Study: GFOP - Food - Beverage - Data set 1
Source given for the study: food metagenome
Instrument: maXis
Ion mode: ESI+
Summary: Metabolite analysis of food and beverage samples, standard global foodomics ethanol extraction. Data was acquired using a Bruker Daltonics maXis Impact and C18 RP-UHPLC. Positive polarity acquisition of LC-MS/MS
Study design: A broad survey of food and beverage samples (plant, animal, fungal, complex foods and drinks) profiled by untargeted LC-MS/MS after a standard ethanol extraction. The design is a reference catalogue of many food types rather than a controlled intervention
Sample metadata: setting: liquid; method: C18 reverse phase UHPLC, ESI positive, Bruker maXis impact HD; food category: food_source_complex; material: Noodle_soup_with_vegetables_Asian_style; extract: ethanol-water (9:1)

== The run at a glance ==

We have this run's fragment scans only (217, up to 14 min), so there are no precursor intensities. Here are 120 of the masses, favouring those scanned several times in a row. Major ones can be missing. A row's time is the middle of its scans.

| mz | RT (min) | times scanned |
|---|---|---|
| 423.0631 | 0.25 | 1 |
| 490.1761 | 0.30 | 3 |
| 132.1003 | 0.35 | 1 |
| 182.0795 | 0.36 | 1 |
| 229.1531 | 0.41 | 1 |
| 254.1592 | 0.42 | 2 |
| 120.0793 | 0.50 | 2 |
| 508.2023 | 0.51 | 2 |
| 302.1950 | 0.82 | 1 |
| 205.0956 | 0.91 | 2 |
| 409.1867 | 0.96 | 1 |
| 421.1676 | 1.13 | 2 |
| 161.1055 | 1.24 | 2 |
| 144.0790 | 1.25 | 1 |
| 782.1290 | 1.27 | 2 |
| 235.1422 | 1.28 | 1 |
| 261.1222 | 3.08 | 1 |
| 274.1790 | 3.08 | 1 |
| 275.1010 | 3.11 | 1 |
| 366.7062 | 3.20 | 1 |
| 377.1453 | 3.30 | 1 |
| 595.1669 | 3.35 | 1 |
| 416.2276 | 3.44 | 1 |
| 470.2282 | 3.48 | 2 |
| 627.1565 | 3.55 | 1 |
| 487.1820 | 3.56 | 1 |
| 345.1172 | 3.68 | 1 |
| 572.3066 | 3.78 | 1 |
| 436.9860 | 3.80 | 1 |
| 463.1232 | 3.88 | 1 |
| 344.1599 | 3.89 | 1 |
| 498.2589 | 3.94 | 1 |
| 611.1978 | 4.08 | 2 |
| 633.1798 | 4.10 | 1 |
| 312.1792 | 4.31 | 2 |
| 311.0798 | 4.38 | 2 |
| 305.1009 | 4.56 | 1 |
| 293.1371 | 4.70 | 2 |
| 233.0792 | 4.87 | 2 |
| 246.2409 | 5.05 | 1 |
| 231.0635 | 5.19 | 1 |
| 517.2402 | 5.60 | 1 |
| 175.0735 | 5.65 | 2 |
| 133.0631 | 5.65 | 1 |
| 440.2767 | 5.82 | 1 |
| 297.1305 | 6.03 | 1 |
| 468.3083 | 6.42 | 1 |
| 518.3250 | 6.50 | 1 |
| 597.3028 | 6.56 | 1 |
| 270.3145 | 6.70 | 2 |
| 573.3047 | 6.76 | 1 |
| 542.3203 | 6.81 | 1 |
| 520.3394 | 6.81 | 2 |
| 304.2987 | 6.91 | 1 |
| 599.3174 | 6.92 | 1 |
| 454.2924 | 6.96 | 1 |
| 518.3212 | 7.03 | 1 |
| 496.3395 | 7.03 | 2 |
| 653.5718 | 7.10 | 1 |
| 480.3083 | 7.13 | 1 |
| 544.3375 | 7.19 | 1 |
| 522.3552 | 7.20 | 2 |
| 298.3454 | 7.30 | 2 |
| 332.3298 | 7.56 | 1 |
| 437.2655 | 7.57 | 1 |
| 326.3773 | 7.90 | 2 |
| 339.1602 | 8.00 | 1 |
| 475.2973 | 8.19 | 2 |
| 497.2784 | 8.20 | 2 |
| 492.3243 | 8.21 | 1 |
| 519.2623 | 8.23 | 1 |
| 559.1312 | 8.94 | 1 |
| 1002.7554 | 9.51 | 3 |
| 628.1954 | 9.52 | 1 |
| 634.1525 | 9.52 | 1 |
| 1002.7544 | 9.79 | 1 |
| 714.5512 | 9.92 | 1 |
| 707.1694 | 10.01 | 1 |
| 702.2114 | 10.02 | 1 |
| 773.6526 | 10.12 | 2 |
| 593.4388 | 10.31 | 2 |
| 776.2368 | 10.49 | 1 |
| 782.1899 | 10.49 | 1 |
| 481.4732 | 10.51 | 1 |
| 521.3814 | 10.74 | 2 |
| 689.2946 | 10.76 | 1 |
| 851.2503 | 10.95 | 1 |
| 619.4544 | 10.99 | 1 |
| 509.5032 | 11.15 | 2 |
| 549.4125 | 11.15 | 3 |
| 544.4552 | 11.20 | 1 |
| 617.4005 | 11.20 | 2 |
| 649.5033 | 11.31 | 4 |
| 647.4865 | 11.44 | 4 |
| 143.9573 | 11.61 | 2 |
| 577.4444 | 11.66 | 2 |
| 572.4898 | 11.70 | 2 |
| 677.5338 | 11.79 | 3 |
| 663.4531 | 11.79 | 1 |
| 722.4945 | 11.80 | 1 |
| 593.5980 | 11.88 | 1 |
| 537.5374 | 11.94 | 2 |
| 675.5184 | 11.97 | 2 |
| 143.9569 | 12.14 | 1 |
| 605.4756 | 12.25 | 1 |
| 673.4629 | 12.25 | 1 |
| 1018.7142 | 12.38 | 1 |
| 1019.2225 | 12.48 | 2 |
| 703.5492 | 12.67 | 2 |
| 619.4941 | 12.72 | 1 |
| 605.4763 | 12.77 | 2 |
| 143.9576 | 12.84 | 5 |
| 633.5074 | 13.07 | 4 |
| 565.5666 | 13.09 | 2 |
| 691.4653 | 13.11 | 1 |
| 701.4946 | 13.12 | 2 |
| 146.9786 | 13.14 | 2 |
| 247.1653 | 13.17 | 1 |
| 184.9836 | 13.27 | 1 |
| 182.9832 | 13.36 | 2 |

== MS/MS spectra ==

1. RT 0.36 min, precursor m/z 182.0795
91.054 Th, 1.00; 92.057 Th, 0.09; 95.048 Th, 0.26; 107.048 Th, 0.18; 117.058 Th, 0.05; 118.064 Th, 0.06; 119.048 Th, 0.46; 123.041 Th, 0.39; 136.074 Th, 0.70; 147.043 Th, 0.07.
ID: Neutral formula C9H11NO3 ([M+H]+); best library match Tyrosine, SMILES C(N)(Cc1ccc(O)cc1)C(=O)O. The isomer 3-Hydroxyphenylalanine (NC(Cc1cccc(O)c1)C(=O)O) fits about as well.
Peaks:
  147.043: C9H7O2+ (H2O + NH3 lost)
  136.074: C8H10NO+ (CH2O2 lost)
  123.041: C7H7O2+ (C2H5NO lost)
  119.048: C8H7O+ (CH5NO2 lost)
  118.064: C8H8N+ (CH2O2 + H2O lost)
  95.048: C6H7O+ (C3H5NO2 lost)
  91.054: C7H7+ (C2H5NO3 lost)

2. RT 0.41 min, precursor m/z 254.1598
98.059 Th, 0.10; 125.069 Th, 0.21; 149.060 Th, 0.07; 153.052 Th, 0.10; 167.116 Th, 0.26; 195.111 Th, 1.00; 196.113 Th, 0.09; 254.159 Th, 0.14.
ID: Tentatively Verpacamide A, NC(N)=NCCCC1NC(=O)C2CCCN2C1=O or a related isomer (C11H19N5O2, [M+H]+). (p = 0.68).
Peaks:
  254.159: C11H20N5O2+ precursor
  195.111: C10H15N2O2+ (CH5N3 lost)
  167.116: C9H15N2O+ (C2H5N3O lost)
  98.059: C5H8NO+

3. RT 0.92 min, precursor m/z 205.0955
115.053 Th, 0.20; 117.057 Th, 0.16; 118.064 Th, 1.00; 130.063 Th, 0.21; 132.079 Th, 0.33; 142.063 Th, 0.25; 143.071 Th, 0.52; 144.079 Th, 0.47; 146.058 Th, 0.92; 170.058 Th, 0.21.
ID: Putatively Tryptophan (C11H12N2O2, [M+H]+): NC(Cc1c[nH]c2ccccc12)C(=O)O Stereochemistry is not determined.
Peaks:
  170.058: C11H8NO+ (H2O + NH3 lost)
  146.058: C9H8NO+ (C2H5NO lost)
  144.079: C10H10N+ (CH3NO2 lost)
  142.063: C10H8N+ (CH5NO2 lost)
  132.079: C9H10N+ (piece *Cc1c[nH]c2ccccc12)
  130.063: C9H8N+ indolylmethyl (quinolinium)
  118.064: C8H8N+ (piece *c1c[nH]c2ccccc12)
  115.053: C9H7+ (C2H6N2O2 lost)

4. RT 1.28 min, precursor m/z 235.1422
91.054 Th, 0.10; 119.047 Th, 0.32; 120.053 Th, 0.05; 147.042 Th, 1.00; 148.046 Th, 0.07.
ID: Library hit: Coumaroyl putrescin; C13H18N2O2; [M+H]+; NCCCCNC(=O)C=Cc1ccc(O)cc1.
Peaks:
  147.042: C9H7O2+ coumaroyl acylium
  119.047: C8H7O+ (piece *C=Cc1ccc(O)cc1)
  91.054: C7H7+ benzyl/tropylium

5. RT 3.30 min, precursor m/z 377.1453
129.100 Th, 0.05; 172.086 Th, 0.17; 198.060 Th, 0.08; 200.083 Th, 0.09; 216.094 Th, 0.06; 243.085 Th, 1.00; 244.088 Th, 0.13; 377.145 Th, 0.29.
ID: C17H20N4O6, seen as [M+H]+; assigned to Riboflavin, Cc1cc2nc3c(=O)[nH]c(=O)nc-3n(CC(O)C(O)C(O)CO)c2cc1C. (p = 0.94).
Peaks:
  377.145: C17H21N4O6+ precursor
  216.094: C8H14N3O4+
  172.086: C10H10N3+
  129.100: C6H13N2O+
Candidates for C17H20N4O6 [M+H]+, with the chance of each:
  Riboflavin, Cc1cc2nc3c(=O)[nH]c(=O)nc-3n(CC(O)C(O)C(O)CO)c2cc1C 0.94
  something else 0.06

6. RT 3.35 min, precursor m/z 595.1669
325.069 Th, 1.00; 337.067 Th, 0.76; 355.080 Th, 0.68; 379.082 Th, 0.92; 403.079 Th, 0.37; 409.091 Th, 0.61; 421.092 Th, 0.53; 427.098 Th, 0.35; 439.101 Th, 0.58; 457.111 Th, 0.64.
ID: Vicenin 2, C27H30O15, [M+H]+, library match (level 2). SMILES OC1C(O)C(CO)OC(c2c(O)c(C3OC(CO)C(O)C(O)C3O)c3oc(-c4ccc(O)cc4)cc(=O)c3c2O)C1O Alternative with the same formula: 5,7-dihydroxy-3-(4-hydroxyphenyl)-6,8-bis[3,4,5-trihydroxy-6-(hydroxymethyl)oxan-2-yl]chromen-4-one (O=c1c(-c2ccc(O)cc2)coc2c(C3OC(CO)C(O)C(O)C3O)c(O)c(C3OC(CO)C(O)C(O)C3O)c(O)c12).
Peaks:
  439.101: C16H23O14+
  427.098: C22H19O9+
  421.092: C16H21O13+
  409.091: C15H21O13+
  403.079: C16H19O12+
  379.082: C14H19O12+
  337.067: C19H13O6+
  325.069: C18H13O6+

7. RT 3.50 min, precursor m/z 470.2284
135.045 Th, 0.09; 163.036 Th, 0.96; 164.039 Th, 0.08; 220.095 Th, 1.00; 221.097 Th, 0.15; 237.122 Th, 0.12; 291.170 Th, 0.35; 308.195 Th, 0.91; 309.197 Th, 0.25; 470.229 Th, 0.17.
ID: Level 2: Di-caffeoyl-spermidine | C25H31N3O6 | [M+H]+ | O=C(C=Cc1ccc(O)c(O)c1)NCCCCNCCCNC(=O)C=Cc1ccc(O)c(O)c1.
Peaks:
  470.229: C25H32N3O6+ precursor
  220.095: C12H14NO3+ (piece *CCCNC(=O)C=Cc1ccc(O)c(O)c1)
  163.036: C9H7O3+ caffeoyl acylium

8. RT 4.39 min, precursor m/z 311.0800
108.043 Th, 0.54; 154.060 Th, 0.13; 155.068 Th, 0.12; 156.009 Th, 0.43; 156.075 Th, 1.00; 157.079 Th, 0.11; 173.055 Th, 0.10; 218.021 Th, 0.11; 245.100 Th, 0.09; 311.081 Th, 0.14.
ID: [M+H]+ of C12H14N4O4S, probably Sulfadimethoxine, COc1cc(NS(=O)(=O)c2ccc(N)cc2)nc(OC)n1. (p = 0.79). Likely class: Benzene and substituted derivatives.
Peaks:
  311.081: C12H15N4O4S+ precursor
  245.100: C12H13N4O2+ (H2O2S lost)
  218.021: C6H8N3O4S+ (piece *S(=O)(=O)Nc1cc(OC)nc(OC)n1)
  173.055: C6H9N2O4+
  156.075: C6H10N3O2+ (piece *Nc1cc(OC)nc(OC)n1)
  155.068: C8H11O3+
  154.060: C6H8N3O2+ (piece *Nc1cc(OC)nc(OC)n1)
  108.043: C6H6NO+
Candidates for C12H14N4O4S [M+H]+, with the chance of each:
  Sulfadimethoxine, COc1cc(NS(=O)(=O)c2ccc(N)cc2)nc(OC)n1 0.79
  sulphamoprine, COc1cc(OC)nc(NS(=O)(=O)c2ccc(N)cc2)n1 0.09
  Sulfadoxine, COc1ncnc(NS(=O)(=O)c2ccc(N)cc2)c1OC 0.05
  something else 0.07

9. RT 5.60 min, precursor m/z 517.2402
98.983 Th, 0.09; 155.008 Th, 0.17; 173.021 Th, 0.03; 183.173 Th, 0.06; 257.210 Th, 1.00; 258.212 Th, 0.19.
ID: A weak lead: LPI 12:0, C21H41O12P, [M+H]+. (p = 0.67).
Peaks:
  257.210: C15H29O3+
  183.173: C12H23O+
  155.008: C3H8O5P+
  98.983: H4O4P+

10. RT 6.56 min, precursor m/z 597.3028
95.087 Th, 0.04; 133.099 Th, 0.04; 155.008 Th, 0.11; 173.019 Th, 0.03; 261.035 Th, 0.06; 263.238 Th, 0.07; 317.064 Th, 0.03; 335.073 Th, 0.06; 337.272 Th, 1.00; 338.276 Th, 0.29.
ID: A weak lead: LPI 18:2, C27H49O12P, [M+H]+. (p = 0.66).
Peaks:
  337.272: C21H37O3+
  335.073: C9H20O11P+
  155.008: C3H8O5P+

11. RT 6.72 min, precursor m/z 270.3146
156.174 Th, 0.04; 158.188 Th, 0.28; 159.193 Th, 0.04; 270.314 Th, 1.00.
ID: [M]+ of C18H40N, probably Dimethyldioctylammonium, CCCCCCCC[N+](C)(C)CCCCCCCC. (p = 0.83).
Peaks:
  270.314: C18H40N+ precursor
  158.188: C10H24N+
  156.174: C10H22N+
Candidates for C18H40N [M]+, with the chance of each:
  Dimethyldioctylammonium, CCCCCCCC[N+](C)(C)CCCCCCCC 0.83
  something else 0.17

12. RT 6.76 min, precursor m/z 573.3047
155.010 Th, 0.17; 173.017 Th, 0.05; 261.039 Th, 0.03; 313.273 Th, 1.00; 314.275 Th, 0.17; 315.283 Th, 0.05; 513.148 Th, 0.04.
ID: Probably LPI 16:0, C25H49O12P, as [M+H]+. (p = 0.89).
Peaks:
  315.283: C19H39O3+
  313.273: C19H37O3+

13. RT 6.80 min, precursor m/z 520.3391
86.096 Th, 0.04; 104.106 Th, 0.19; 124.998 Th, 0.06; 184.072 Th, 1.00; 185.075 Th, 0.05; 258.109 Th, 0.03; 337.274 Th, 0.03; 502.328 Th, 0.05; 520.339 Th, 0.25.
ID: Lipid: LPC 18:2 (C26H50NO7P, [M+H]+).
Peaks:
  520.339: C26H51NO7P+ precursor
  502.328: C26H49NO6P+ (H2O lost)
  184.072: C5H15NO4P+
  124.998: C2H6O4P+
  104.106: C5H14NO+

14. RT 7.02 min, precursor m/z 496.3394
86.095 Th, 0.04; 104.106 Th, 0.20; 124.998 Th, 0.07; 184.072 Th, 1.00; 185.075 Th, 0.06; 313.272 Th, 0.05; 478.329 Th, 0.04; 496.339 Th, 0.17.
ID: LPC 16:0, C24H50NO7P, [M+H]+; lysophosphatidylcholine by its class-specific fragments. Branching and the place of the chain on the backbone are not determined.
Peaks:
  496.339: C24H51NO7P+ precursor
  313.272: C19H37O3+
  184.072: C5H15NO4P+
  124.998: C2H6O4P+
  104.106: C5H14NO+
  86.095: C5H12N+

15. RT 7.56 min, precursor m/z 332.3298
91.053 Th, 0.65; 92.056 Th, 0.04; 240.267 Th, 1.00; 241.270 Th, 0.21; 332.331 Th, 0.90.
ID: [M]+ of C23H42N: Benzyl-dimethyl-tetradecylammonium, CCCCCCCCCCCCCC[N+](C)(C)Cc1ccccc1, or an isomer much like it. (p = 0.97). Likely class: Benzene and substituted derivatives.
Peaks:
  332.331: C23H42N+ precursor
  240.267: C16H34N+ (C7H8 lost)
  91.053: C7H7+

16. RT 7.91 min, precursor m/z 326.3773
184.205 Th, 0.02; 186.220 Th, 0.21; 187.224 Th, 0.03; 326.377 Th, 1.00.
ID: [M]+ of C22H48N: Didecyl-dimethylammonium, CCCCCCCCCC[N+](C)(C)CCCCCCCCCC, or an isomer much like it. (p = 0.96).
Peaks:
  326.377: C22H48N+ precursor
  186.220: C12H28N+
  184.205: C12H26N+

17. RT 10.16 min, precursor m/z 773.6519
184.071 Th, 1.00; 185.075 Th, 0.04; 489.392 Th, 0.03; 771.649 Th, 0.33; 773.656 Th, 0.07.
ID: sphingomyelin; SM 39:1;O2; C44H89N2O6P; [M+H]+.
Peaks:
  184.071: C5H15NO4P+

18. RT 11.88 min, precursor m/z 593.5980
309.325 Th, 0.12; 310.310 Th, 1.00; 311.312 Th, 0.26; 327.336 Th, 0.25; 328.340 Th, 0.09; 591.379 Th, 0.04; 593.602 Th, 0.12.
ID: Likely CCCCCCCCCCCCCCCCCC(=O)NCCNC(=O)CCCCCCCCCCCCCCCCC or a close isomer (C38H76N2O2, [M+H]+). (p = 0.75).
Peaks:
  327.336: C20H43N2O+
  310.310: C20H40NO+
  309.325: C20H41N2+

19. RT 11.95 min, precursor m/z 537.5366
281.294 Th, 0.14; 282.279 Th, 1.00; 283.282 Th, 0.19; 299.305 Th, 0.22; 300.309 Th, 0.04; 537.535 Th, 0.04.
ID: Tentatively N-[2-(hexadecanoylamino)ethyl]hexadecanamide, CCCCCCCCCCCCCCCC(=O)NCCNC(=O)CCCCCCCCCCCCCCC or a related isomer (C34H68N2O2, [M+H]+). (p = 0.68).
Peaks:
  537.535: C34H69N2O2+ precursor
  299.305: C18H39N2O+
  282.279: C18H36NO+
  281.294: C18H37N2+

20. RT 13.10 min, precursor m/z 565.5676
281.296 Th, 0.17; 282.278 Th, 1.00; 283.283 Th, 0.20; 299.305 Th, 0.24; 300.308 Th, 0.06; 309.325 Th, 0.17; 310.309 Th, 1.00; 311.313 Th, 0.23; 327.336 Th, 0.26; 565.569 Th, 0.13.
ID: Tentatively N-[2-(hexadecanoylamino)ethyl]octadecanamide, CCCCCCCCCCCCCCCCCC(=O)NCCNC(=O)CCCCCCCCCCCCCCC or a related isomer (C36H72N2O2, [M+H]+). (p = 0.64).
Peaks:
  327.336: C20H43N2O+
  310.309: C20H40NO+
  309.325: C20H41N2+
  299.305: C18H39N2O+
  282.278: C18H36NO+
  281.296: C18H37N2+

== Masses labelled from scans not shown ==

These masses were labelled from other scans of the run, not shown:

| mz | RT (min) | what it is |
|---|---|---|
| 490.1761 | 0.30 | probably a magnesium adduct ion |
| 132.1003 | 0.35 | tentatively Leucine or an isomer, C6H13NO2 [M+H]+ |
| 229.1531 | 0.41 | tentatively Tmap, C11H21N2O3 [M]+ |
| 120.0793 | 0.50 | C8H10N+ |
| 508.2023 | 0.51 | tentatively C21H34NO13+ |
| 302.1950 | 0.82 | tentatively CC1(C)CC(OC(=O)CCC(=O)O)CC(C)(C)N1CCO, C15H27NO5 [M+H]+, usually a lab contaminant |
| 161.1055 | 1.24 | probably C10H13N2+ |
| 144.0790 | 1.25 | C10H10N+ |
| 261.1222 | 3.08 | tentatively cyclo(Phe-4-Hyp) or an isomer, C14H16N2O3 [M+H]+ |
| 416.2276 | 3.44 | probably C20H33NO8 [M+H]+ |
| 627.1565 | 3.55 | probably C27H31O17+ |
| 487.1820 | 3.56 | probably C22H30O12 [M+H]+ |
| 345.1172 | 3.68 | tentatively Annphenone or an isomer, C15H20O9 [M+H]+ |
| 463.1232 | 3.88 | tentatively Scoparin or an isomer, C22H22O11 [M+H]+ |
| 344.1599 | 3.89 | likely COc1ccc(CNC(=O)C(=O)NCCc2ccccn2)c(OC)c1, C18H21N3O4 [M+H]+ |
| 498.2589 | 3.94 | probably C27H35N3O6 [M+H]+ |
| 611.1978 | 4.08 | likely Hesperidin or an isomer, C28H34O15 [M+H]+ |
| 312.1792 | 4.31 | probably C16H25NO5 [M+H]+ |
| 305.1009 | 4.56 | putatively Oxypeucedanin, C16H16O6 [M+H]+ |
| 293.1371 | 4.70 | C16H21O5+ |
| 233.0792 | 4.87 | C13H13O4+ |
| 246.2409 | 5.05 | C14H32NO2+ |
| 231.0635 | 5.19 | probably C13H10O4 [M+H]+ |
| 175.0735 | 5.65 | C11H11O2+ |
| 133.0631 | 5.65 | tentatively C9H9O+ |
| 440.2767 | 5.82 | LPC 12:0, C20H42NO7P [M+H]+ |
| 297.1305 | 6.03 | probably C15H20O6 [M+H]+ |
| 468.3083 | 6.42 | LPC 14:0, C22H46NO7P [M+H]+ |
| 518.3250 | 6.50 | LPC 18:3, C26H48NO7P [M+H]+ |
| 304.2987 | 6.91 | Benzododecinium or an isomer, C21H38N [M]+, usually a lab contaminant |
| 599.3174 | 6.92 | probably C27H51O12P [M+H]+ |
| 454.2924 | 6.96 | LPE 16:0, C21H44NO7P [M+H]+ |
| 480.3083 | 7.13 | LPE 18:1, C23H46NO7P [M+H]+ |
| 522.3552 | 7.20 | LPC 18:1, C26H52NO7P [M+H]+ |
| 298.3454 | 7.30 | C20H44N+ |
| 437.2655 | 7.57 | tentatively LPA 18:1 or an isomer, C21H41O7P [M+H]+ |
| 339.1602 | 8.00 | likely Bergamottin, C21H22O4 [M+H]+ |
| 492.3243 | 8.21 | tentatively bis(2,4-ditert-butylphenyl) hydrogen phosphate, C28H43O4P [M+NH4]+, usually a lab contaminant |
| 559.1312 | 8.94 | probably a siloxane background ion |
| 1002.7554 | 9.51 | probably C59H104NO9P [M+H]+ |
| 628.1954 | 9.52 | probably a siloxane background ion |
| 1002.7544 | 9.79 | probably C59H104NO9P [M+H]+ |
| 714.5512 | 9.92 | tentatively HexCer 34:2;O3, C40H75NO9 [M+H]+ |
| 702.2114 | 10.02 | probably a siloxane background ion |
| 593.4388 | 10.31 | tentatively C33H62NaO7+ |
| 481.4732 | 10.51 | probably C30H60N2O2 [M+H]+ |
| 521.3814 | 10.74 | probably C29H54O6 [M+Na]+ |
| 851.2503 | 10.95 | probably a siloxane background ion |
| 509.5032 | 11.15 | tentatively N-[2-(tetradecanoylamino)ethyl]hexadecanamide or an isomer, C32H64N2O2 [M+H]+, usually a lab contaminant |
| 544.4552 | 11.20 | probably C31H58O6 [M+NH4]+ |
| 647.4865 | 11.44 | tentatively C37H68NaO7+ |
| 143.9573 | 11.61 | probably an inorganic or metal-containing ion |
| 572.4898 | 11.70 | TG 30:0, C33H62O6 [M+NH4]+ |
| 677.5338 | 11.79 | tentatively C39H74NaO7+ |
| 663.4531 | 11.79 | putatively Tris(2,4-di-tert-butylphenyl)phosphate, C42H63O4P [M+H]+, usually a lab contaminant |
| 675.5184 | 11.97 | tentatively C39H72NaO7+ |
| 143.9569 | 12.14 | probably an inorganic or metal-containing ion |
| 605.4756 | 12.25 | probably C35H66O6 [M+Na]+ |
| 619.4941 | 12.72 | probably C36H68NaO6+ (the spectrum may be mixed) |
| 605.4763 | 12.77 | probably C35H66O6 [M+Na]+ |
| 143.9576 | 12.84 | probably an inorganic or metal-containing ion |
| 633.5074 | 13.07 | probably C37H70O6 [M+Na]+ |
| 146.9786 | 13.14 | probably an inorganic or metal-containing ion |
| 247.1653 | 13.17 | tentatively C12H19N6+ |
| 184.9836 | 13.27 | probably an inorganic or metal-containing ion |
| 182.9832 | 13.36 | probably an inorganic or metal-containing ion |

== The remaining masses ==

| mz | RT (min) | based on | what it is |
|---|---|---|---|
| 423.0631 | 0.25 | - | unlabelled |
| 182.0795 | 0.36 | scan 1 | putatively Tyrosine or an isomer, C9H11NO3 [M+H]+ |
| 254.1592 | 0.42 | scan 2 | tentatively Verpacamide A or an isomer, C11H19N5O2 [M+H]+ |
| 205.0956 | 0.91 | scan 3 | putatively Tryptophan, C11H12N2O2 [M+H]+ |
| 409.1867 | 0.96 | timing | probably [2M+H]+ of the molecule that gives 205.0956 (putatively Tryptophan) |
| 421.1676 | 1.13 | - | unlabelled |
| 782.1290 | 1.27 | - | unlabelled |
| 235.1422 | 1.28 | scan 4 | putatively Coumaroyl putrescin, C13H18N2O2 [M+H]+ |
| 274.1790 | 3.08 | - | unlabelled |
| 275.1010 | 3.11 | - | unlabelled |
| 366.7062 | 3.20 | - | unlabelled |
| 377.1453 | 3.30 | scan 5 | Riboflavin, C17H20N4O6 [M+H]+ |
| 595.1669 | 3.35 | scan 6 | putatively Vicenin 2 or an isomer, C27H30O15 [M+H]+ |
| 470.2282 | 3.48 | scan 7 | putatively Di-caffeoyl-spermidine, C25H31N3O6 [M+H]+ |
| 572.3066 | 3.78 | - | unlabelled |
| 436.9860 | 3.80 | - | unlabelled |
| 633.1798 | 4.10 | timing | probably [M+Na]+ of the molecule that gives 611.1978 (likely Hesperidin or an isomer) |
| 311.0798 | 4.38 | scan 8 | likely Sulfadimethoxine, C12H14N4O4S [M+H]+, often an added standard |
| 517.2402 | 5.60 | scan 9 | tentatively LPI 12:0, C21H41O12P [M+H]+, often an added standard |
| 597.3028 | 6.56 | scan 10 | tentatively LPI 18:2, C27H49O12P [M+H]+ |
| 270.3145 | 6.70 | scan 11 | likely Dimethyldioctylammonium, C18H40N [M]+, usually a lab contaminant |
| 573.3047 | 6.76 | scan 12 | likely LPI 16:0, C25H49O12P [M+H]+ |
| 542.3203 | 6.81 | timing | probably [M+Na]+ of the molecule that gives 520.3394 (LPC 18:2) |
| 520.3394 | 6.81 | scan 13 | LPC 18:2, C26H50NO7P [M+H]+ |
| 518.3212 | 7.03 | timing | probably [M+Na]+ of the molecule that gives 496.3395 (LPC 16:0) |
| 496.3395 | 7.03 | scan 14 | LPC 16:0, C24H50NO7P [M+H]+ |
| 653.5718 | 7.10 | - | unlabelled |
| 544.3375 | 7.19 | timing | probably [M+Na]+ of the molecule that gives 522.3552 (LPC 18:1) |
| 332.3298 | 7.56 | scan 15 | Benzyl-dimethyl-tetradecylammonium or an isomer, C23H42N [M]+, usually a lab contaminant |
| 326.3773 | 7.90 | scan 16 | Didecyl-dimethylammonium or an isomer, C22H48N [M]+, usually a lab contaminant |
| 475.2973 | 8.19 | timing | probably [M+H]+ of the molecule that gives 492.3243 (C28H43O4P), usually a lab contaminant |
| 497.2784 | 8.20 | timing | probably [M+Na]+ of the molecule that gives 492.3243 (C28H43O4P), usually a lab contaminant |
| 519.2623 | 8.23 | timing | probably [M+2Na-H]+ of the molecule that gives 492.3243 (C28H43O4P), usually a lab contaminant |
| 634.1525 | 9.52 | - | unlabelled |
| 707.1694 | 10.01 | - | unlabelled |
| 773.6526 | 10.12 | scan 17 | SM 39:1;O2, C44H89N2O6P [M+H]+ |
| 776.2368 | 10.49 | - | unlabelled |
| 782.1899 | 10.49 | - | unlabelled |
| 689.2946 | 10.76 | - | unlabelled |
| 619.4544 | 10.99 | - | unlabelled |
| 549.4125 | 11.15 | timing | probably [M+Na]+ of the molecule that gives 544.4552 (C31H58O6) |
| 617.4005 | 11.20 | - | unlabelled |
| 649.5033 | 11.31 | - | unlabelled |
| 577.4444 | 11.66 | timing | probably [M+Na]+ of the molecule that gives 572.4898 (TG 30:0) |
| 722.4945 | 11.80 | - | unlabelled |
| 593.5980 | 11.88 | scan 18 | likely CCCCCCCCCCCCCCCCCC(=O)NCCNC(=O)CCCCCCCCCCCCCCCCC or an isomer, C38H76N2O2 [M+H]+, usually a lab contaminant |
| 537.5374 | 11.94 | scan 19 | tentatively N-[2-(hexadecanoylamino)ethyl]hexadecanamide or an isomer, C34H68N2O2 [M+H]+, usually a lab contaminant |
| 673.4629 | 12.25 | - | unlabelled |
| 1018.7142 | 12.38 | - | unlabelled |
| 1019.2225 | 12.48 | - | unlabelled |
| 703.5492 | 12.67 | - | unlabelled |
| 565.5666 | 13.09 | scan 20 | tentatively N-[2-(hexadecanoylamino)ethyl]octadecanamide or an isomer, C36H72N2O2 [M+H]+, usually a lab contaminant |
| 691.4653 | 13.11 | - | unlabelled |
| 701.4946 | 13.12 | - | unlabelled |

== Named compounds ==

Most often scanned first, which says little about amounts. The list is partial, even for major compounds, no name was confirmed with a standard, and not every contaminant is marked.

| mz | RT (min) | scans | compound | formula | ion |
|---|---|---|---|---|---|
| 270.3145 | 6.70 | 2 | likely Dimethyldioctylammonium, usually a lab contaminant | C18H40N | [M]+ |
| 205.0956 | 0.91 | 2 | putatively Tryptophan | C11H12N2O2 | [M+H]+ |
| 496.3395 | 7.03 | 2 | LPC 16:0 | C24H50NO7P | [M+H]+ |
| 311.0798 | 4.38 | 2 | likely Sulfadimethoxine, often an added standard | C12H14N4O4S | [M+H]+ |
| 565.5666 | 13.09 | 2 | tentatively N-[2-(hexadecanoylamino)ethyl]octadecanamide or an isomer, usually a lab contaminant | C36H72N2O2 | [M+H]+ |
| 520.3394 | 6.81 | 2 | LPC 18:2 | C26H50NO7P | [M+H]+ |
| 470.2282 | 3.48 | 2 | putatively Di-caffeoyl-spermidine | C25H31N3O6 | [M+H]+ |
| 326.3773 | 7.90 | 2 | Didecyl-dimethylammonium or an isomer, usually a lab contaminant | C22H48N | [M]+ |
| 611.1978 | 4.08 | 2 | likely Hesperidin or an isomer | C28H34O15 | [M+H]+ |
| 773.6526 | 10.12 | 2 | SM 39:1;O2 | C44H89N2O6P | [M+H]+ |
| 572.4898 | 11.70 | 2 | TG 30:0 | C33H62O6 | [M+NH4]+ |
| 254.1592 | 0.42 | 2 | tentatively Verpacamide A or an isomer | C11H19N5O2 | [M+H]+ |
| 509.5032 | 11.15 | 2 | tentatively N-[2-(tetradecanoylamino)ethyl]hexadecanamide or an isomer, usually a lab contaminant | C32H64N2O2 | [M+H]+ |
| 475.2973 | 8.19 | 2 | tentatively bis(2,4-ditert-butylphenyl) hydrogen phosphate, usually a lab contaminant | C28H43O4P | probably [M+H]+ |
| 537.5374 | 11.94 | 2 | tentatively N-[2-(hexadecanoylamino)ethyl]hexadecanamide or an isomer, usually a lab contaminant | C34H68N2O2 | [M+H]+ |
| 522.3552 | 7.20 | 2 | LPC 18:1 | C26H52NO7P | [M+H]+ |
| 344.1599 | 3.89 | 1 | likely COc1ccc(CNC(=O)C(=O)NCCc2ccccn2)c(OC)c1 | C18H21N3O4 | [M+H]+ |
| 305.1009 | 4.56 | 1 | putatively Oxypeucedanin | C16H16O6 | [M+H]+ |
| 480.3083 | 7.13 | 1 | LPE 18:1 | C23H46NO7P | [M+H]+ |
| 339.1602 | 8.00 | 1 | likely Bergamottin | C21H22O4 | [M+H]+ |
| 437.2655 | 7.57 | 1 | tentatively LPA 18:1 or an isomer | C21H41O7P | [M+H]+ |
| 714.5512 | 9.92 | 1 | tentatively HexCer 34:2;O3 | C40H75NO9 | [M+H]+ |
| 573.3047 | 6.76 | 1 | likely LPI 16:0 | C25H49O12P | [M+H]+ |
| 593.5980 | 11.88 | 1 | likely CCCCCCCCCCCCCCCCCC(=O)NCCNC(=O)CCCCCCCCCCCCCCCCC or an isomer, usually a lab contaminant | C38H76N2O2 | [M+H]+ |
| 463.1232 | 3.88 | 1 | tentatively Scoparin or an isomer | C22H22O11 | [M+H]+ |
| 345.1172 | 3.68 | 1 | tentatively Annphenone or an isomer | C15H20O9 | [M+H]+ |
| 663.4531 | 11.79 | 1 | putatively Tris(2,4-di-tert-butylphenyl)phosphate, usually a lab contaminant | C42H63O4P | [M+H]+ |
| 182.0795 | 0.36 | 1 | putatively Tyrosine or an isomer | C9H11NO3 | [M+H]+ |
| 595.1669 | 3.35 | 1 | putatively Vicenin 2 or an isomer | C27H30O15 | [M+H]+ |
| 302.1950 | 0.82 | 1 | tentatively CC1(C)CC(OC(=O)CCC(=O)O)CC(C)(C)N1CCO, usually a lab contaminant | C15H27NO5 | [M+H]+ |
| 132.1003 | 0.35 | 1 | tentatively Leucine or an isomer | C6H13NO2 | [M+H]+ |
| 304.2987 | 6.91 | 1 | Benzododecinium or an isomer, usually a lab contaminant | C21H38N | [M]+ |
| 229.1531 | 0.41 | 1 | tentatively Tmap | C11H21N2O3 | [M]+ |
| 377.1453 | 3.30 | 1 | Riboflavin | C17H20N4O6 | [M+H]+ |
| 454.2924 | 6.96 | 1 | LPE 16:0 | C21H44NO7P | [M+H]+ |
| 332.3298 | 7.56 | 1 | Benzyl-dimethyl-tetradecylammonium or an isomer, usually a lab contaminant | C23H42N | [M]+ |
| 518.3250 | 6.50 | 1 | LPC 18:3 | C26H48NO7P | [M+H]+ |
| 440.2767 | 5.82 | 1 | LPC 12:0 | C20H42NO7P | [M+H]+ |
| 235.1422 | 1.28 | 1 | putatively Coumaroyl putrescin | C13H18N2O2 | [M+H]+ |
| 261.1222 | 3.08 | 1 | tentatively cyclo(Phe-4-Hyp) or an isomer | C14H16N2O3 | [M+H]+ |
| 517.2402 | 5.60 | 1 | tentatively LPI 12:0, often an added standard | C21H41O12P | [M+H]+ |
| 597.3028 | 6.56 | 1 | tentatively LPI 18:2 | C27H49O12P | [M+H]+ |
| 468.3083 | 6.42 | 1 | LPC 14:0 | C22H46NO7P | [M+H]+ |